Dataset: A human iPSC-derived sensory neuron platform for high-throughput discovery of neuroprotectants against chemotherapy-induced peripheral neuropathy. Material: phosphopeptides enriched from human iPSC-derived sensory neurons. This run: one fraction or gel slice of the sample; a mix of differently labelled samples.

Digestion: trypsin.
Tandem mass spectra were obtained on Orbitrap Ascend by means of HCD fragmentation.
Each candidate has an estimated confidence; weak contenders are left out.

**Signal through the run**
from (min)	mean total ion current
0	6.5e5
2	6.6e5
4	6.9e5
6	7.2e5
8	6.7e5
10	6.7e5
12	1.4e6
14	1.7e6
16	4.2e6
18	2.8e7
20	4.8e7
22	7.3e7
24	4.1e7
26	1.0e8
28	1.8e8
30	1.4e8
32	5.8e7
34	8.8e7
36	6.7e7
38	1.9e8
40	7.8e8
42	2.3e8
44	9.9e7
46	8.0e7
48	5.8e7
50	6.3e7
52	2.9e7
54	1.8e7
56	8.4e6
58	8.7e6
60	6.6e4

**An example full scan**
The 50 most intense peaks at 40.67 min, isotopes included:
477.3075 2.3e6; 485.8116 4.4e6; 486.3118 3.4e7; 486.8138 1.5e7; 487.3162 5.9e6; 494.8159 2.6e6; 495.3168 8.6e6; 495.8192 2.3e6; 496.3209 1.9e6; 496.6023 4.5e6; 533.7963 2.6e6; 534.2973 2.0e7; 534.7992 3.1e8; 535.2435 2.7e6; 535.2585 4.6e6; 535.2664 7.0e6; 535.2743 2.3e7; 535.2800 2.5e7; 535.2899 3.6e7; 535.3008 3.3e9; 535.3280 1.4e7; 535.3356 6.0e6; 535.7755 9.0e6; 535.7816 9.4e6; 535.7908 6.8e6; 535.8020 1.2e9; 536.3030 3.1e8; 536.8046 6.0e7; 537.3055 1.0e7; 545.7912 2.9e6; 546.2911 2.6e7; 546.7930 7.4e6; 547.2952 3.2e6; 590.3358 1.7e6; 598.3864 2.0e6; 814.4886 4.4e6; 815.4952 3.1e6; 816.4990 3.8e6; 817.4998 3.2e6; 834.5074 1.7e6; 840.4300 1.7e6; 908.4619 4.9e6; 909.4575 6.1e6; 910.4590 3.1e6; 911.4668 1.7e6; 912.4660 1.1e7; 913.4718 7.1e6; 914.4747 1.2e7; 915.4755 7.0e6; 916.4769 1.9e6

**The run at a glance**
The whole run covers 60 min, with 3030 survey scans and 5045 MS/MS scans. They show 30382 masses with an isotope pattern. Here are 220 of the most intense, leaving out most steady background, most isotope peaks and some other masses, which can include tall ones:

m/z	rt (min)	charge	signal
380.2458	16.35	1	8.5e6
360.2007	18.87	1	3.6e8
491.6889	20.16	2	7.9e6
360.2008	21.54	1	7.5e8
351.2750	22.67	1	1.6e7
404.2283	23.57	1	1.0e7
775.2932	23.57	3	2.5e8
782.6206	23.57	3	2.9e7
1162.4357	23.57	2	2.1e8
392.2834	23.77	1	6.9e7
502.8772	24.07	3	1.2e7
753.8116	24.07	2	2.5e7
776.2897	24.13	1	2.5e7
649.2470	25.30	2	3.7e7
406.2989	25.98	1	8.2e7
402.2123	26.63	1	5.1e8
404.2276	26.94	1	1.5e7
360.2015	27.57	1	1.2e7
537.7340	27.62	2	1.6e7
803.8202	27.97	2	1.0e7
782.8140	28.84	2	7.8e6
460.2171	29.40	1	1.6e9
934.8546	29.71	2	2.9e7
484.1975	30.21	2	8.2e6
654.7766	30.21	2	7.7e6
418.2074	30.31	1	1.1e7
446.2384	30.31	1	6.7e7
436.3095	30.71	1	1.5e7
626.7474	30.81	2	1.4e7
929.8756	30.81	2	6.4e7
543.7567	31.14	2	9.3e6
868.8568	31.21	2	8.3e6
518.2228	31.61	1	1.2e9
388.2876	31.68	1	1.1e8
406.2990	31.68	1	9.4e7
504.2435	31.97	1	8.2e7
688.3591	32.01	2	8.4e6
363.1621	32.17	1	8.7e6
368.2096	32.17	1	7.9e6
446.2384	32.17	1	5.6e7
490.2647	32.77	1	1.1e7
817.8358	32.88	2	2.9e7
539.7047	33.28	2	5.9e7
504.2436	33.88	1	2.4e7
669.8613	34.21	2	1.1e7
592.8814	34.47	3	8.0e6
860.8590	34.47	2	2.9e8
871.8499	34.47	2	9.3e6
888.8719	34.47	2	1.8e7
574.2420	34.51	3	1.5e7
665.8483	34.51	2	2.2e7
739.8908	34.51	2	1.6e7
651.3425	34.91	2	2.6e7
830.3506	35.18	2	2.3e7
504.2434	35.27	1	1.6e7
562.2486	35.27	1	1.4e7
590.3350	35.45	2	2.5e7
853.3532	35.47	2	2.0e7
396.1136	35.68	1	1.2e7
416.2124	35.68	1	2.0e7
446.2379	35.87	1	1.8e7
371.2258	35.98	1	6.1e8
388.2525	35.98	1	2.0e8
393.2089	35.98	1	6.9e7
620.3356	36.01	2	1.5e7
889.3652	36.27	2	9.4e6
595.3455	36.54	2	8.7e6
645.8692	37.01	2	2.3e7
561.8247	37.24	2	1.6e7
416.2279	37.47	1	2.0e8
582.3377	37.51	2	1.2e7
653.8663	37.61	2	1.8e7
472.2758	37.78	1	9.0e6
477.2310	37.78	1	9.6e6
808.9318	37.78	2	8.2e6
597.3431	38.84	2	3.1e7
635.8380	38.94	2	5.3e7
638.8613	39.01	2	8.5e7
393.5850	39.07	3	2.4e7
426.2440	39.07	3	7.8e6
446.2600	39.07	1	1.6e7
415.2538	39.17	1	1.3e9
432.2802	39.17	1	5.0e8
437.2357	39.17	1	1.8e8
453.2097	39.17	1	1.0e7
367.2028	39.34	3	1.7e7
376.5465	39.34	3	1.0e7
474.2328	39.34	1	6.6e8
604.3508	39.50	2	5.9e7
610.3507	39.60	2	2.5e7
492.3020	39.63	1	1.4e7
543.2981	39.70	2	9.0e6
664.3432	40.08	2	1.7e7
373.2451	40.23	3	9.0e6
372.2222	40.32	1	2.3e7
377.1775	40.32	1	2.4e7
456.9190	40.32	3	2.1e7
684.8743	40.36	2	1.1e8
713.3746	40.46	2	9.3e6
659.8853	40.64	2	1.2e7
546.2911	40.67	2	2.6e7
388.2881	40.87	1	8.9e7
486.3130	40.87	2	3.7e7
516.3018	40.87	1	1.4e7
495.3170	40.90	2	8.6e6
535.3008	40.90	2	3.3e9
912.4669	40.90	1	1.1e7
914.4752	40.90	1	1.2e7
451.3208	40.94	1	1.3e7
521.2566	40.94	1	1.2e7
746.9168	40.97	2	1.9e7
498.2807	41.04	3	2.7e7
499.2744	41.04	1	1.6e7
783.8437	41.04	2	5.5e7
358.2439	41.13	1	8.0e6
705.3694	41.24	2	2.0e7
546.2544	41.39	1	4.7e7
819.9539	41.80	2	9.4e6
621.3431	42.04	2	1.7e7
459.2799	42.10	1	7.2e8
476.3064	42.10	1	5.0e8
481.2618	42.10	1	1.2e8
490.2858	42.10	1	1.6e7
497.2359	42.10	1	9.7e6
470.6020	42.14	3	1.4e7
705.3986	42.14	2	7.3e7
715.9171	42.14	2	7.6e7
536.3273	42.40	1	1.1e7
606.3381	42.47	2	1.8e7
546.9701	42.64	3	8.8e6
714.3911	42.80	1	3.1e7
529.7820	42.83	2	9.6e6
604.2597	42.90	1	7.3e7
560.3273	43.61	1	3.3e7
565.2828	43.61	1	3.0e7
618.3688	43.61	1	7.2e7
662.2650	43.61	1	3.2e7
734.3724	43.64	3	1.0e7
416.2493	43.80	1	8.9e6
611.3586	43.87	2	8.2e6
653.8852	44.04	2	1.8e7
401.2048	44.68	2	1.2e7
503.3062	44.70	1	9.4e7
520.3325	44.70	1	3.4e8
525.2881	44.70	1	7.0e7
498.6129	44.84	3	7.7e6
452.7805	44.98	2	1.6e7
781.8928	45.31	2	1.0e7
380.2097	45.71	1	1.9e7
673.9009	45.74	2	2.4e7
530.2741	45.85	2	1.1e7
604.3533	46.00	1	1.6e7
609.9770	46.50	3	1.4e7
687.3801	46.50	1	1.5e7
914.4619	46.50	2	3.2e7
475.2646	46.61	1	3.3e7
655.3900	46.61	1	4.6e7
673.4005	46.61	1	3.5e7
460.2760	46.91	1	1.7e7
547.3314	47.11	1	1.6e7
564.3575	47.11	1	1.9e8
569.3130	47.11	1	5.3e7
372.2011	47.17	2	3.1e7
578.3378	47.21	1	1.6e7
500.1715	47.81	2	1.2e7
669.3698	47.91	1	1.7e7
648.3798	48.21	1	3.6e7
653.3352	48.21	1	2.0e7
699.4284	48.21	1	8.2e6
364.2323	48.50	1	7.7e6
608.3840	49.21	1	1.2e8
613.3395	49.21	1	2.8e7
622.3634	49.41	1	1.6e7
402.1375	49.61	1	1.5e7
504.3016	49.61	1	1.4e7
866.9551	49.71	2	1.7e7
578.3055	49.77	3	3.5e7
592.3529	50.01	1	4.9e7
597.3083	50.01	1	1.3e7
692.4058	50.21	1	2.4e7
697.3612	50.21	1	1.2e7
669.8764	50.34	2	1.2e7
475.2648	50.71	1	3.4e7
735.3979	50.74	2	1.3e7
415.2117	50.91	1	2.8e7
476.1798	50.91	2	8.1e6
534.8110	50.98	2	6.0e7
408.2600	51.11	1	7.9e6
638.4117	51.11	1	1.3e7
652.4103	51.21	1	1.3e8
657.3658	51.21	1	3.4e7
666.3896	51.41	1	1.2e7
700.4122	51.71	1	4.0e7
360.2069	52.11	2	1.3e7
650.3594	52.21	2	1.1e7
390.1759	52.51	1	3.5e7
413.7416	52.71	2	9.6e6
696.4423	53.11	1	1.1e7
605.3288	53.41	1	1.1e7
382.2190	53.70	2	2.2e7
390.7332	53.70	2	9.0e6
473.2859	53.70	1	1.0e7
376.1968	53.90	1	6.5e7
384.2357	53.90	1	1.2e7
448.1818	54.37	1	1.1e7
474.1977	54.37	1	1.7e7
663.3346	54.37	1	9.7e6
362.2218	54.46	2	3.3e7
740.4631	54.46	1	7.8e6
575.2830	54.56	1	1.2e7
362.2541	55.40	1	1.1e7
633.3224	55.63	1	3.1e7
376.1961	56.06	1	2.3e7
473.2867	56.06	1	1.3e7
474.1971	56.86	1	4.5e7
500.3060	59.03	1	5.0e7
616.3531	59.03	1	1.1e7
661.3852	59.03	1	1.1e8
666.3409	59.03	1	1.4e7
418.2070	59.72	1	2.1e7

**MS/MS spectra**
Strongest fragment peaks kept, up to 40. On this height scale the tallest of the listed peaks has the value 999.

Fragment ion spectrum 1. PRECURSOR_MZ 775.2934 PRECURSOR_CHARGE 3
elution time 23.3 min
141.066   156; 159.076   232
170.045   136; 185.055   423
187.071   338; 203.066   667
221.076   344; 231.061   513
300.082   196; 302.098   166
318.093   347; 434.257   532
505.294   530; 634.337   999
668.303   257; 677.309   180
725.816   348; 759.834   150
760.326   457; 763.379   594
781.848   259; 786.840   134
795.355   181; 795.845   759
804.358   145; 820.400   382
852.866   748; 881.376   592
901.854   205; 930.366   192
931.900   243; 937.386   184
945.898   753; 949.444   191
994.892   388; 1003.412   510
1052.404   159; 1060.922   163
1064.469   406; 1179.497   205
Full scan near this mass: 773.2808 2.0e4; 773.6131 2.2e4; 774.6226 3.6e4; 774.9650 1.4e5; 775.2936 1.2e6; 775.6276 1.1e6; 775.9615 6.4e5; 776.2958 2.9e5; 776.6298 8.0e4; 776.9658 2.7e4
Labelled peaks: 221.076 = y2 | 434.257 = b1 | 505.294 = b2 | 634.337 = b3 | 763.379 = b4 | 820.400 = b5 | 949.444 = b6 | 1064.469 = b7 | 1179.497 = b8 | 668.303 = b9²⁺ | 725.816 = b10²⁺ | 901.854 = b13²⁺ | 930.366 = b14²⁺ | 994.892 = b15²⁺ | 1052.404 = b16²⁺ | 203.066 = y2-H2O | 318.093 = y3-H2O | 760.326 = b11-H3PO4²⁺ | 795.845 = b12-H3PO4²⁺ | 852.866 = b13-H3PO4²⁺ | 881.376 = b14-H3PO4²⁺ | 945.898 = b15-H3PO4²⁺ | 1003.412 = b16-H3PO4²⁺ | 1060.922 = b17-H3PO4²⁺ | 159.076 = internal EG-CO | 187.071 = internal EG | 231.061 = internal DD | 302.098 = internal GED
Top hit: [+304.2071]-EAEEGEDDRDS[+79.9663]ANGEDDS [99%]
Source protein: Heterogeneous nuclear ribonucleoproteins C1/C2 (HNRNPC, P07910)

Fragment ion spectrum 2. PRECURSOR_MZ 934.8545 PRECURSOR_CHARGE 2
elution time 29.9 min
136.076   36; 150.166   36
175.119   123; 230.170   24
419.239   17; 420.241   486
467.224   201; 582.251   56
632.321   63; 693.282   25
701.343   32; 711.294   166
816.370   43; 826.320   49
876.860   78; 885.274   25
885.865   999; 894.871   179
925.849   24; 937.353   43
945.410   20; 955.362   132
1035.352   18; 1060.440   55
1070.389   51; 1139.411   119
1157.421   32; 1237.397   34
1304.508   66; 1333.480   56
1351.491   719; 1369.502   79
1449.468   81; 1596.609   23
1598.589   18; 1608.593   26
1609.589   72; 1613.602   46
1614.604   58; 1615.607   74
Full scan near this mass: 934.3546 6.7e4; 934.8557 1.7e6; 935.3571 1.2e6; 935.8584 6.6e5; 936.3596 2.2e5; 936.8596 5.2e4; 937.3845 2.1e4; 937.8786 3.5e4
Labelled peaks: 175.119 = y1 | 467.224 = y3 | 582.251 = y4 | 711.294 = y5 | 826.320 = y6 | 955.362 = y7 | 1070.389 = y8 | 1237.397 = y9 | 1449.468 = y11 | 420.241 = b1 | 632.321 = b3 | 693.282 = y5-H2O | 937.353 = y7-H2O | 1139.411 = y9-H3PO4 | 1351.491 = y11-H3PO4 | 701.343 = b4-H3PO4 | 816.370 = b5-H3PO4 | 945.410 = b6-H3PO4 | 1060.440 = b7-H3PO4 | 1304.508 = b9-H3PO4 | 1596.609 = b11-H3PO4 | 885.865 = p-H3PO4²⁺ | 925.849 = p-H2O²⁺ | 136.076 = immonium Y
Top hit: [+304.2071]-DPDS[+79.9663]DEDEDYER [99%]
Source protein: Splicing factor 45 (RBM17, Q96I25)

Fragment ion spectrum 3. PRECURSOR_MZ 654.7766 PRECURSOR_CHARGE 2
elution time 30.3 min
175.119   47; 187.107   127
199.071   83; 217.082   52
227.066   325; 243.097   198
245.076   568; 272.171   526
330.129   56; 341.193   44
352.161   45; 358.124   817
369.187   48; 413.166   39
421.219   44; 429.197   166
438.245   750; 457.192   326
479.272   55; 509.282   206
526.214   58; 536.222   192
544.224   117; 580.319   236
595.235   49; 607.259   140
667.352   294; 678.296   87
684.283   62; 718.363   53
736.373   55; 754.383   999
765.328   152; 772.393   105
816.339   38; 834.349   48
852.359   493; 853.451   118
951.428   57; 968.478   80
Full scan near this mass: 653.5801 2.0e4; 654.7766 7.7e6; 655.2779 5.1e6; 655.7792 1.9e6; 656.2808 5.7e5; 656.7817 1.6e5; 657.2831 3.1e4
Labelled peaks: 175.119 = y1 | 272.171 = y2 | 536.222 = y4 | 607.259 = y5 | 678.296 = y6 | 765.328 = y7 | 852.359 = y8 | 951.428 = y9 | 243.097 = b2 | 358.124 = b3 | 457.192 = b4 | 544.224 = b5 | 341.193 = y3-H3PO4 | 438.245 = y4-H3PO4 | 509.282 = y5-H3PO4 | 580.319 = y6-H3PO4 | 667.352 = y7-H3PO4 | 754.383 = y8-H3PO4 | 834.349 = y8-H2O | 853.451 = y9-H3PO4 | 968.478 = y10-H3PO4 | 526.214 = b5-H2O | 684.283 = b7-H2O | 330.129 = a3 | 429.197 = a4 | 187.107 = internal VS | 217.082 = internal ED-CO | 227.066 = internal ED-H2O | 245.076 = internal ED
Top hit: [+42.0106]-AEDVSSAAPS[+79.9663]PR [99%]
Source protein: Telomeric repeat-binding factor 1 (TERF1, P54274)

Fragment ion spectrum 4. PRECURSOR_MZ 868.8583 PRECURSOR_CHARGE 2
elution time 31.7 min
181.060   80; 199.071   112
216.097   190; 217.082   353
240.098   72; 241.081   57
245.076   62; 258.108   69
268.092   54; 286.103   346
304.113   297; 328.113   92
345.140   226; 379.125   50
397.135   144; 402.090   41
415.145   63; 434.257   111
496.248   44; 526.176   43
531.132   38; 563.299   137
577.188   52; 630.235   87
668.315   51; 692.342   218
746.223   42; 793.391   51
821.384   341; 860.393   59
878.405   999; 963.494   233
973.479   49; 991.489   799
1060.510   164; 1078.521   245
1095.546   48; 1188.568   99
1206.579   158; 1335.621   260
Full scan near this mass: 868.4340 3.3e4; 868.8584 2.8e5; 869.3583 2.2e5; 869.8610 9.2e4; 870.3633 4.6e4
Labelled peaks: 402.090 = y3 | 531.132 = y4 | 746.223 = y6 | 434.257 = b1 | 563.299 = b2 | 692.342 = b3 | 821.384 = b4 | 878.405 = b5 | 991.489 = b6 | 1078.521 = b7 | 1206.579 = b8 | 1335.621 = b9 | 217.082 = y2-H3PO4 | 304.113 = y3-H3PO4 | 860.393 = b5-H2O | 973.479 = b6-H2O | 1060.510 = b7-H2O | 1188.568 = b8-H2O | 793.391 = a4 | 963.494 = a6 | 216.097 = internal SQ | 240.098 = internal QE-H2O | 258.108 = internal QE | 345.140 = internal SQE
Top hit: [+304.2071]-EEEEGISQESS[+79.9663]E [98%]
Source protein: High mobility group protein HMG-I/HMG-Y (HMGA1, P17096)

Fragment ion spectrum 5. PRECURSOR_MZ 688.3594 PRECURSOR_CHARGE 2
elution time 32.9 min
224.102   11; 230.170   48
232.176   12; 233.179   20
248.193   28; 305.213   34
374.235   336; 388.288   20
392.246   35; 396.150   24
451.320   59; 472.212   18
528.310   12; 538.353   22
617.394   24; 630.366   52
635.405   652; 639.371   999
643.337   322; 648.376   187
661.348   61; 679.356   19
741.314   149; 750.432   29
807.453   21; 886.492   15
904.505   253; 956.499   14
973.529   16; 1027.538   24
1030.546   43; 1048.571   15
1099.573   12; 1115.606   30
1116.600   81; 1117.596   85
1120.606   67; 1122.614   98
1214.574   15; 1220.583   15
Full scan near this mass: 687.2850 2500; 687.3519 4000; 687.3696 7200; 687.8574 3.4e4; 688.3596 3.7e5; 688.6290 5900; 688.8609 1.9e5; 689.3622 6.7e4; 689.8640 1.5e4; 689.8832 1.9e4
Labelled peaks: 451.320 = y1 | 538.353 = y2 | 635.405 = y3 | 750.432 = y4 | 807.453 = y5 | 904.505 = y6 | 472.212 = b1 | 741.314 = b4 | 617.394 = y3-H2O | 886.492 = y6-H2O | 528.310 = b3-H3PO4 | 643.337 = b4-H3PO4 | 639.371 = p-H3PO4²⁺ | 679.356 = p-H2O²⁺ | 305.213 = tag ion
Top hit: [+304.2071]-S[+79.9663]PGDPSK[+304.2071] [99%]
Source protein: Tubulin polymerization-promoting protein (TPPP, O94811)

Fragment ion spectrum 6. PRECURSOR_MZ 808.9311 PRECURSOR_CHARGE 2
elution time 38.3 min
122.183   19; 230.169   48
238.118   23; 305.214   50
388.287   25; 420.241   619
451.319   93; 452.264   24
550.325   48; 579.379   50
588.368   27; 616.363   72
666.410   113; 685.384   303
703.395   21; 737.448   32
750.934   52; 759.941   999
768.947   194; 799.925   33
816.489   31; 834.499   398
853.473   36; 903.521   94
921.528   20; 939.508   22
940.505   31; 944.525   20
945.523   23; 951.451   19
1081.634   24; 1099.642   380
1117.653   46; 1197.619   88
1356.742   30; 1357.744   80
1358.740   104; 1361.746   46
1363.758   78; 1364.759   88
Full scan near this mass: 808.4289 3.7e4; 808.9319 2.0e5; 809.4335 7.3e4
Labelled peaks: 451.319 = y1 | 579.379 = y2 | 666.410 = y3 | 737.448 = y4 | 834.499 = y5 | 1197.619 = y8 | 420.241 = b1 | 616.363 = b3 | 951.451 = b6 | 816.489 = y5-H2O | 903.521 = y6-H3PO4 | 452.264 = y6-H3PO4²⁺ | 1099.642 = y8-H3PO4 | 550.325 = y8-H3PO4²⁺ | 685.384 = b4-H3PO4 | 853.473 = b6-H3PO4 | 940.505 = b7-H3PO4 | 588.368 = a3 | 759.941 = p-H3PO4²⁺ | 799.925 = p-H2O²⁺ | 305.214 = tag ion
Top hit: [+304.2071]-DPVS[+79.9663]PASQK[+304.2071] [99%]
Source protein: TP53-binding protein 1 (TP53BP1, Q12888)

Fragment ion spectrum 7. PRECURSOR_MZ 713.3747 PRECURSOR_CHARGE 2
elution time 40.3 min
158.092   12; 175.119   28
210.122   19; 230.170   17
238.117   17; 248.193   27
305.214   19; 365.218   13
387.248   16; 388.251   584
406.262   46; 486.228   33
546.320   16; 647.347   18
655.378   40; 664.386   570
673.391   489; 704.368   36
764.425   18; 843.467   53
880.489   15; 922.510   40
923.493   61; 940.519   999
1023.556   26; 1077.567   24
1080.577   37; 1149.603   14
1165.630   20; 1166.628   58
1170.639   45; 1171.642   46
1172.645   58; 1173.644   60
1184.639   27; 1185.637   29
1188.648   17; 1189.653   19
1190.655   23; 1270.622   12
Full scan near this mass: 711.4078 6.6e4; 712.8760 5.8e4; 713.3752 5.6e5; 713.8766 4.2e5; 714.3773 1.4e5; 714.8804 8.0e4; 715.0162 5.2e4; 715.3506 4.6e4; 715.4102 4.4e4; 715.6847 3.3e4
Labelled peaks: 175.119 = y1 | 647.347 = y6 | 843.467 = y8 | 940.519 = y9 | 486.228 = b1 | 1077.567 = b7 | 158.092 = y1-NH3 | 922.510 = y9-H2O | 923.493 = y9-NH3 | 664.386 = p-H3PO4²⁺ | 704.368 = p-H2O²⁺ | 365.218 = internal PPVA | 305.214 = tag ion
Top hit: [+304.2071]-T[+79.9663]PPVALNSSR [99%]
Source protein: Serine/arginine repetitive matrix protein 2 (SRRM2, Q9UQ35)

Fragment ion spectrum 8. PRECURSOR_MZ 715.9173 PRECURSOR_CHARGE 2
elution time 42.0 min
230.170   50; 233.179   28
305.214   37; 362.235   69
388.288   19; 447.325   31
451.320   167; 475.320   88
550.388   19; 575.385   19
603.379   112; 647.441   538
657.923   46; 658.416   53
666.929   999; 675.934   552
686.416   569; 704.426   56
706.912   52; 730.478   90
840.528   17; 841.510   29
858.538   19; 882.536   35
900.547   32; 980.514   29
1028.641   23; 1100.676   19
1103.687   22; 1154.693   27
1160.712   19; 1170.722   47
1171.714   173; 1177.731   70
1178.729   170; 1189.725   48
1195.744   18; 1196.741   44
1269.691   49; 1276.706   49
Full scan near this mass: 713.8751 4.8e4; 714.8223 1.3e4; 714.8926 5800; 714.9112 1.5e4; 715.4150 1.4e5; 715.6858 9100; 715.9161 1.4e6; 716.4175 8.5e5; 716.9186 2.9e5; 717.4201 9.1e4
Labelled peaks: 451.320 = y1 | 550.388 = y2 | 647.441 = y3 | 362.235 = b1 | 475.320 = b2 | 603.379 = b3 | 980.514 = b6 | 730.478 = y4-H3PO4 | 858.538 = y5-H3PO4 | 686.416 = b4-H3PO4 | 882.536 = b6-H3PO4 | 447.325 = a2 | 575.385 = a3 | 666.929 = p-H3PO4²⁺ | 706.912 = p-H2O²⁺ | 305.214 = tag ion
Top hit: [+304.2071]-GLQT[+79.9663]PVK[+304.2071] [99%]
Source protein: Synemin (SYNM, O15061)

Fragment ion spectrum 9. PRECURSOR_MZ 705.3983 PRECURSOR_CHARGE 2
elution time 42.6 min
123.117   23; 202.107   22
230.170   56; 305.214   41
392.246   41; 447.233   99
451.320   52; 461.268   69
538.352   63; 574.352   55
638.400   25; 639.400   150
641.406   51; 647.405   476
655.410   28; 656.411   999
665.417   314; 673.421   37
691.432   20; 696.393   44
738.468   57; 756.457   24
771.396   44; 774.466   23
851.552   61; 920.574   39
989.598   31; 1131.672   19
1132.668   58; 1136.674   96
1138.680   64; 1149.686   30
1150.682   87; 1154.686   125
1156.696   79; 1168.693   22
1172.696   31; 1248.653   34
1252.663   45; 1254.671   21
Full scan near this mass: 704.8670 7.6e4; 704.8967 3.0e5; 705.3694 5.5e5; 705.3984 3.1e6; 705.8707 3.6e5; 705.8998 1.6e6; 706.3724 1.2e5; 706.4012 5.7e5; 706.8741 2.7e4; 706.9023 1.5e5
Labelled peaks: 451.320 = y1 | 538.352 = y2 | 639.400 = y3 | 738.468 = y4 | 851.552 = y5 | 392.246 = b1 | 771.396 = b4 | 920.574 = y6-H3PO4 | 461.268 = b2-H3PO4 | 574.352 = b3-H3PO4 | 673.421 = b4-H3PO4 | 774.466 = b5-H3PO4 | 656.411 = p-H3PO4²⁺ | 696.393 = p-H2O²⁺ | 305.214 = tag ion
Top hit: [+304.2071]-SS[+79.9663]LVTSK[+304.2071] [98%]
Source protein: Alpha-endosulfine (ENSA, O43768)

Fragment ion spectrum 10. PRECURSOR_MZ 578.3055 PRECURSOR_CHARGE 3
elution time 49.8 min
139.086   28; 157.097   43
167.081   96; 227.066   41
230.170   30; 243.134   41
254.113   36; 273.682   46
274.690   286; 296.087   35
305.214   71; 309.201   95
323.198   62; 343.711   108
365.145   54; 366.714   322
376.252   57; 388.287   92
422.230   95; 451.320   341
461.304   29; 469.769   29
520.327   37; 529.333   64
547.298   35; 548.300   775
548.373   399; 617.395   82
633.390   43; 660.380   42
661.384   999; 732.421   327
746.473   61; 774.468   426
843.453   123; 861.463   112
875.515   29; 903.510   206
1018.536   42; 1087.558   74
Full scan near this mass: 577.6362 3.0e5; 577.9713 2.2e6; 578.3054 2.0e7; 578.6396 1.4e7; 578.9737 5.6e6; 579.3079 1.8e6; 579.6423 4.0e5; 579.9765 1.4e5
Labelled peaks: 451.320 = y1 | 548.373 = y2 | 274.690 = y2²⁺ | 376.252 = b1 | 548.300 = b3 | 661.384 = b4 | 774.468 = b5 | 903.510 = b6 | 1018.536 = b7 | 617.395 = y3-H3PO4 | 309.201 = y3-H3PO4²⁺ | 732.421 = y4-H3PO4 | 366.714 = y4-H3PO4²⁺ | 861.463 = y5-H3PO4 | 1087.558 = b8-H3PO4 | 633.390 = a4 | 746.473 = a5 | 875.515 = a6 | 243.134 = internal LE | 305.214 = tag ion
Top hit: [+304.2071]-AGDLLEDS[+79.9663]PK[+304.2071] [99%]
Source protein: Hepatoma-derived growth factor (HDGF, P51858)

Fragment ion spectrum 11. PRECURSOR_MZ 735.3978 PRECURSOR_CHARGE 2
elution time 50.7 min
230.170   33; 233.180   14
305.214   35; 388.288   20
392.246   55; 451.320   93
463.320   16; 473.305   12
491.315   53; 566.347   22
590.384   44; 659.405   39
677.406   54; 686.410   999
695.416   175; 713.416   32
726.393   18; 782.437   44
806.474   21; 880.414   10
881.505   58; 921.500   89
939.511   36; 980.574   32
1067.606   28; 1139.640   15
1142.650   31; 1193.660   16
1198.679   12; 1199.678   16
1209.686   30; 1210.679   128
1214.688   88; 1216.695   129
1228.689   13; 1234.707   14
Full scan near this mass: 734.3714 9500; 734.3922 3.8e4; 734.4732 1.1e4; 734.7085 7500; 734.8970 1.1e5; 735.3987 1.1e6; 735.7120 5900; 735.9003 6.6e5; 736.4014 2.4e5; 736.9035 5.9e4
Labelled peaks: 451.320 = y1 | 566.347 = y2 | 713.416 = y3 | 880.414 = y4 | 392.246 = b1 | 491.315 = b2 | 590.384 = b3 | 782.437 = y4-H3PO4 | 881.505 = y5-H3PO4 | 980.574 = y6-H3PO4 | 473.305 = b2-H2O | 659.405 = b4-H3PO4 | 806.474 = b5-H3PO4 | 921.500 = b6-H3PO4 | 463.320 = a2 | 686.410 = p-H3PO4²⁺ | 726.393 = p-H2O²⁺ | 305.214 = tag ion
Top hit: [+304.2071]-SVVS[+79.9663]FDK[+304.2071] [99%]
Source protein: Scaffold attachment factor B1 (SAFB, Q15424)

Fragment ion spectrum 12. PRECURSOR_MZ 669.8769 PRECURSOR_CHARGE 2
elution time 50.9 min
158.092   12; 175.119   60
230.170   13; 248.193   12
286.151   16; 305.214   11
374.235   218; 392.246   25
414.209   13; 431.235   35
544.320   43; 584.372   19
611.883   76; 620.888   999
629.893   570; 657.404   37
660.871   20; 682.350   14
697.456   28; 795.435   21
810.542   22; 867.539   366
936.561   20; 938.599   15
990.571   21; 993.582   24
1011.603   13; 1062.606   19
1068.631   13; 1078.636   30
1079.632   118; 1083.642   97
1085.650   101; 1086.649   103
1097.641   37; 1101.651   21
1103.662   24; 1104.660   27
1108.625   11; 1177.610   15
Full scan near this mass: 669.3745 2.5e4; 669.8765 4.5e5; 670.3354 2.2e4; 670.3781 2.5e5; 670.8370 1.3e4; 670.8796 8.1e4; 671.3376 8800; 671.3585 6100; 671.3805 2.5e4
Labelled peaks: 175.119 = y1 | 431.235 = y4 | 544.320 = y5 | 657.404 = y6 | 867.539 = y8 | 682.350 = b3 | 795.435 = b4 | 158.092 = y1-NH3 | 286.151 = y2-NH3 | 414.209 = y4-NH3 | 584.372 = b3-H3PO4 | 697.456 = b4-H3PO4 | 810.542 = b5-H3PO4 | 938.599 = b7-H3PO4 | 620.888 = p-H3PO4²⁺ | 660.871 = p-H2O²⁺ | 305.214 = tag ion
Top hit: [+304.2071]-S[+79.9663]PLLLGAQR [99%]
Source protein: Rho guanine nucleotide exchange factor 26 (ARHGEF26, Q96DR7)

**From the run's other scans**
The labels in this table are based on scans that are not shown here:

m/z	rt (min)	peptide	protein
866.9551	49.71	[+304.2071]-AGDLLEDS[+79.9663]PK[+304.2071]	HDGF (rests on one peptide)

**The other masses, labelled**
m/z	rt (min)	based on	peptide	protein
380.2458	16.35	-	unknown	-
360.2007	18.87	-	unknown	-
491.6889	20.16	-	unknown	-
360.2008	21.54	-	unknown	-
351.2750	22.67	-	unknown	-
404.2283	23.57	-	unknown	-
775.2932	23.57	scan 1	[+304.2071]-EAEEGEDDRDS[+79.9663]ANGEDDS	HNRNPC
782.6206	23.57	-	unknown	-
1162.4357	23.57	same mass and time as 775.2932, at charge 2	[+304.2071]-EAEEGEDDRDS[+79.9663]ANGEDDS	HNRNPC
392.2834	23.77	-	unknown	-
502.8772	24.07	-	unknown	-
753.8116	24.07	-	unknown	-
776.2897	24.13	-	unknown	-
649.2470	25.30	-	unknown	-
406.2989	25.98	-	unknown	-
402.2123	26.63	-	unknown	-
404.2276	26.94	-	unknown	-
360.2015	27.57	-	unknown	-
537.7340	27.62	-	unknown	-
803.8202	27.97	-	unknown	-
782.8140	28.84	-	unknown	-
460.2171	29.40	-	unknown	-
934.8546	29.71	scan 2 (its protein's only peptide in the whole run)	[+304.2071]-DPDS[+79.9663]DEDEDYER	RBM17 (rests on one peptide)
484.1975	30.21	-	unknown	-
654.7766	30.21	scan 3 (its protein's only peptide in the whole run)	[+42.0106]-AEDVSSAAPS[+79.9663]PR	TERF1 (rests on one peptide)
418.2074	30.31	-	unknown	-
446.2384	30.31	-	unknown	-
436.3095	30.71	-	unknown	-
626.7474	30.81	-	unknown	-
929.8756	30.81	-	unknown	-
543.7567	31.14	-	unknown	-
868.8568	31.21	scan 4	[+304.2071]-EEEEGISQESS[+79.9663]E	HMGA1
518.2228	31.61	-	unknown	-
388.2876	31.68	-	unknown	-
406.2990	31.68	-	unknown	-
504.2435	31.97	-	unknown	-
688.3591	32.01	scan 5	[+304.2071]-S[+79.9663]PGDPSK[+304.2071]	TPPP
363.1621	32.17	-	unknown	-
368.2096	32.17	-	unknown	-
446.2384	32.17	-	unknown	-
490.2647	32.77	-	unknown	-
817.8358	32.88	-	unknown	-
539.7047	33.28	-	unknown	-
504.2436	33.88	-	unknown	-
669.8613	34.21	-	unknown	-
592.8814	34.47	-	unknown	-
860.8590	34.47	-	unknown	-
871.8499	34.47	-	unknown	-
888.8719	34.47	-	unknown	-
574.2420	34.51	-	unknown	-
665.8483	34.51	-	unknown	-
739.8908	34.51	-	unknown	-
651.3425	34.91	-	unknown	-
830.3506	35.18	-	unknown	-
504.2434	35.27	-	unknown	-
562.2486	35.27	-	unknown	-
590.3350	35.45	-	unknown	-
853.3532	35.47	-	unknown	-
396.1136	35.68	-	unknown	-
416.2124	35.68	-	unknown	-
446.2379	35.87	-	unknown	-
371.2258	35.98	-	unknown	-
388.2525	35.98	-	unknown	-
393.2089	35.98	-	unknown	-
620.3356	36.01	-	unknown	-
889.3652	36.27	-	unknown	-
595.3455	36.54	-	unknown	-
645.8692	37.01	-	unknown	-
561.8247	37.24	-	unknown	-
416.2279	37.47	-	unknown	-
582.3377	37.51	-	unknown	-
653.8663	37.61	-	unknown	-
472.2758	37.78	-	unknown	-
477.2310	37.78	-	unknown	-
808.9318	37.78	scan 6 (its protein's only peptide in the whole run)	[+304.2071]-DPVS[+79.9663]PASQK[+304.2071]	TP53BP1 (rests on one peptide)
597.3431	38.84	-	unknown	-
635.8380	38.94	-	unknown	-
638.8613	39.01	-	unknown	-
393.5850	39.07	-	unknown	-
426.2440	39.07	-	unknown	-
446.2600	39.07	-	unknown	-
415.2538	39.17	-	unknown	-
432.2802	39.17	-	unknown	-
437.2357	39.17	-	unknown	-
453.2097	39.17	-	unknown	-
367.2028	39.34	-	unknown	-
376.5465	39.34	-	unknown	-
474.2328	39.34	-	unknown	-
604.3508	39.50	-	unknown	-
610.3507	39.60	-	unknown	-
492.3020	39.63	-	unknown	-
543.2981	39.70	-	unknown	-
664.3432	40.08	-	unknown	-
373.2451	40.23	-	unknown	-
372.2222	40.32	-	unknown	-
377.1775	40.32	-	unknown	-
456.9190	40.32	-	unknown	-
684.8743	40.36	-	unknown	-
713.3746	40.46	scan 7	[+304.2071]-T[+79.9663]PPVALNSSR	SRRM2
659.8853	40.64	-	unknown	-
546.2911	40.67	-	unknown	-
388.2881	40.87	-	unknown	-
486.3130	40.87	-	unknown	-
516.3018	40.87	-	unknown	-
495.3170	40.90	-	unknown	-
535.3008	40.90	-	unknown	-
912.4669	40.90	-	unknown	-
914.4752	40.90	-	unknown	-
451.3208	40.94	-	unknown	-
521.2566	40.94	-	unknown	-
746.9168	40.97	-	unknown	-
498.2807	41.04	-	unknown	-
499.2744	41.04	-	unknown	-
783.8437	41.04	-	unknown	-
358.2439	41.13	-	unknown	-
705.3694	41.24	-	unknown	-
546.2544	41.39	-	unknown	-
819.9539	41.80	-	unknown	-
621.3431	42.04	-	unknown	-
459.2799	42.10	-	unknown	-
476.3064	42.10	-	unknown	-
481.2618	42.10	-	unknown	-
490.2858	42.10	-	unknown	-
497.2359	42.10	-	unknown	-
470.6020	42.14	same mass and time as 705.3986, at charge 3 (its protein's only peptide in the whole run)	[+304.2071]-SS[+79.9663]LVTSK[+304.2071]	ENSA (rests on one peptide)
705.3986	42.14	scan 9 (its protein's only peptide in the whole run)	[+304.2071]-SS[+79.9663]LVTSK[+304.2071]	ENSA (rests on one peptide)
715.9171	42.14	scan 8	[+304.2071]-GLQT[+79.9663]PVK[+304.2071]	SYNM
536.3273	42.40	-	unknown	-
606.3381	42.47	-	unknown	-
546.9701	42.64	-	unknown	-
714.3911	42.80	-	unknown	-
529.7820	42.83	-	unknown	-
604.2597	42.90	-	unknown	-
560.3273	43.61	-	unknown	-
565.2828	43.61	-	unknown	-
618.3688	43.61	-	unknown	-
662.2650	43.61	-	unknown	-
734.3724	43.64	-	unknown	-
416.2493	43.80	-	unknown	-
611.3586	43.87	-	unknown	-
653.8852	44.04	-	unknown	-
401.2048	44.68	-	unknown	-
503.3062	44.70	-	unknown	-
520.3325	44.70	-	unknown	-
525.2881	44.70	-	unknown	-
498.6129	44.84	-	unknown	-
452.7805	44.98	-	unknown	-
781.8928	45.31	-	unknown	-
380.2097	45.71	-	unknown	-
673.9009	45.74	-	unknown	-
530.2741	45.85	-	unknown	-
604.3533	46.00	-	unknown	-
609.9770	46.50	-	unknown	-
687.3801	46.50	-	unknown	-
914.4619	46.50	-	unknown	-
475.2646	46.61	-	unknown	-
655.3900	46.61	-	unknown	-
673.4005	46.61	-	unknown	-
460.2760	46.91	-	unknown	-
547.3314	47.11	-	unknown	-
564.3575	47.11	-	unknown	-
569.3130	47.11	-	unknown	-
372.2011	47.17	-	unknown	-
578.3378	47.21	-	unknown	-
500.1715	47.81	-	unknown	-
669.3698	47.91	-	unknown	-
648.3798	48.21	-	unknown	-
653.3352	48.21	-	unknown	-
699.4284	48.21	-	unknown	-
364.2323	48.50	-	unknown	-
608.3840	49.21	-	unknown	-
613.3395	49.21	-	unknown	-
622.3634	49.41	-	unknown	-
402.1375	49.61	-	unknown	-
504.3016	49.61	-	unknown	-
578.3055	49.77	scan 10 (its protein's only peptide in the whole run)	[+304.2071]-AGDLLEDS[+79.9663]PK[+304.2071]	HDGF (rests on one peptide)
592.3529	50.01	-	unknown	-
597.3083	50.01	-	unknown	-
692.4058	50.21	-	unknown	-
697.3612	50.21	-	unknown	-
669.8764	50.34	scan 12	[+304.2071]-S[+79.9663]PLLLGAQR	ARHGEF26
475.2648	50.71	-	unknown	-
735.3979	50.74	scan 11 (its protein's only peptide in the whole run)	[+304.2071]-SVVS[+79.9663]FDK[+304.2071]	SAFB (rests on one peptide)
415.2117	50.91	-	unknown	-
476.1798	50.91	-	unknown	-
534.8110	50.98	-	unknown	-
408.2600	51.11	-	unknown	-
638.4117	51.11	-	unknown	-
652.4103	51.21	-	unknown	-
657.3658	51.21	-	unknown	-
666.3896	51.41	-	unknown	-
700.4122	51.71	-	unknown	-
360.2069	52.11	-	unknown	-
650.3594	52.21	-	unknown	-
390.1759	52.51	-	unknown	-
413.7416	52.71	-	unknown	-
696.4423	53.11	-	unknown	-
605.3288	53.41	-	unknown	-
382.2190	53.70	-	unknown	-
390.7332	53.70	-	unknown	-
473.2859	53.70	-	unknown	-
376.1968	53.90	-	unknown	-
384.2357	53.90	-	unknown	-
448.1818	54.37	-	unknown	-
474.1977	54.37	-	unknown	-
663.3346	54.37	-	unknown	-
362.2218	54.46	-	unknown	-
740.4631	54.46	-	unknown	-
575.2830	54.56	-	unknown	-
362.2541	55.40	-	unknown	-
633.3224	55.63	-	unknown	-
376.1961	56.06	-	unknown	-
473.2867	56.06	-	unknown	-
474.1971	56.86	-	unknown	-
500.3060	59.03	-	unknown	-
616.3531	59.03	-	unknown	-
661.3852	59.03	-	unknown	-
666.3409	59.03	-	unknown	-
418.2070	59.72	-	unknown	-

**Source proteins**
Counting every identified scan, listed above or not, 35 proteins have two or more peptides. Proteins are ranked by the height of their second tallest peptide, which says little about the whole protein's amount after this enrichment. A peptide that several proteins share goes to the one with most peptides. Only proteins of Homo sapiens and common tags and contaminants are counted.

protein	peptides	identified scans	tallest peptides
Rho guanine nucleotide exchange factor 26 (ARHGEF26, Q96DR7)	2	10	1.2e7 2.5e6
Heterogeneous nuclear ribonucleoproteins C1/C2 (HNRNPC, P07910)	11	30	2.5e8 2.2e6 1.2e6
Serine/arginine repetitive matrix protein 2 (SRRM2, Q9UQ35)	10	20	9.3e6 8.1e5 5.4e5
Lamin-B2 (LMNB2, Q03252)	2	6	3.3e6 6.0e5
Vimentin (VIM, P08670)	9	16	6.3e5 5.6e5 5.0e5
High mobility group protein HMG-I/HMG-Y (HMGA1, P17096)	2	5	8.3e6 5.4e5
Microtubule-associated protein 1B (MAP1B, P46821)	5	9	8.8e5 4.5e5 2.0e5
Catenin delta-2 (CTNND2, Q9UQB3)	2	9	6.3e6 4.3e5
Glial fibrillary acidic protein (GFAP, P14136)	9	11	4.4e5 3.7e5 3.7e5
Actin, cytoplasmic 2 (ACTG1, P63261) (or a close relative)	2	7	2.8e6 3.2e5
Protein LSM14 homolog A (LSM14A, Q8ND56)	2	2	4.8e5 3.0e5
Uncharacterized protein KIAA1671 (KIAA1671, Q9BY89)	2	3	3.2e5 2.4e5
Ribosome-binding protein 1 (RRBP1, Q9P2E9)	2	2	3.2e5 1.8e5
Prelamin-A/C (LMNA, P02545)	2	3	7.3e5 1.4e5
Palmitoyltransferase ZDHHC5 (ZDHHC5, Q9C0B5)	2	3	2.8e5 8.5e4
Histone H2AX (H2AX, P16104)	2	2	9.5e5 3.9e4
Cdc42 effector protein 4 (CDC42EP4, Q9H3Q1)	2	16	4.0e5 0
DNA-directed RNA polymerase II subunit RPB1 (POLR2A, P24928)	3	13	1.2e6 0 0
FERM, ARHGEF and pleckstrin domain-containing protein 1 (FARP1, Q9Y4F1)	2	12	1.4e5 0
Tubulin polymerization-promoting protein (TPPP, O94811)	2	10	8.4e6 0
Synemin (SYNM, O15061)	2	8	7.6e7 0
Pleckstrin homology domain-containing family A member 7 (PLEKHA7, Q6IQ23)	2	6	6.9e5 0
Microtubule-associated protein 4 (MAP4, P27816)	2	6	7.0e5 0
Histone H3.3 (H3-3A, P84243) (or a close relative)	2	4	7.7e5 0
Cytospin-B (SPECC1, Q5M775)	2	3	3.3e5 0
Dihydropyrimidinase-related protein 2 (DPYSL2, Q16555)	2	3	6.1e5 0
Sorting nexin-17 (SNX17, Q15036)	2	3	5.6e5 0
Trinucleotide repeat-containing gene 18 protein (TNRC18, O15417)	2	3	9.7e5 0
Pleckstrin homology-like domain family B member 1 (PHLDB1, Q86UU1)	2	2	2.4e5 0
Cytoplasmic dynein 1 light intermediate chain 1 (DYNC1LI1, Q9Y6G9)	2	2	1.0e6 0
Mitochondrial carrier homolog 1 (MTCH1, Q9NZJ7)	2	2	0 0
Protein scribble homolog (SCRIB, Q14160)	2	2	1.0e6 0
Ankyrin-2 (ANK2, Q01484)	2	2	5.4e5 0
Serine/Arginine-related protein 53 (RSRC1, Q96IZ7)	2	2	2.9e5 0
Deubiquitinating protein VCPIP1 (VCPIP1, Q96JH7)	2	2	0 0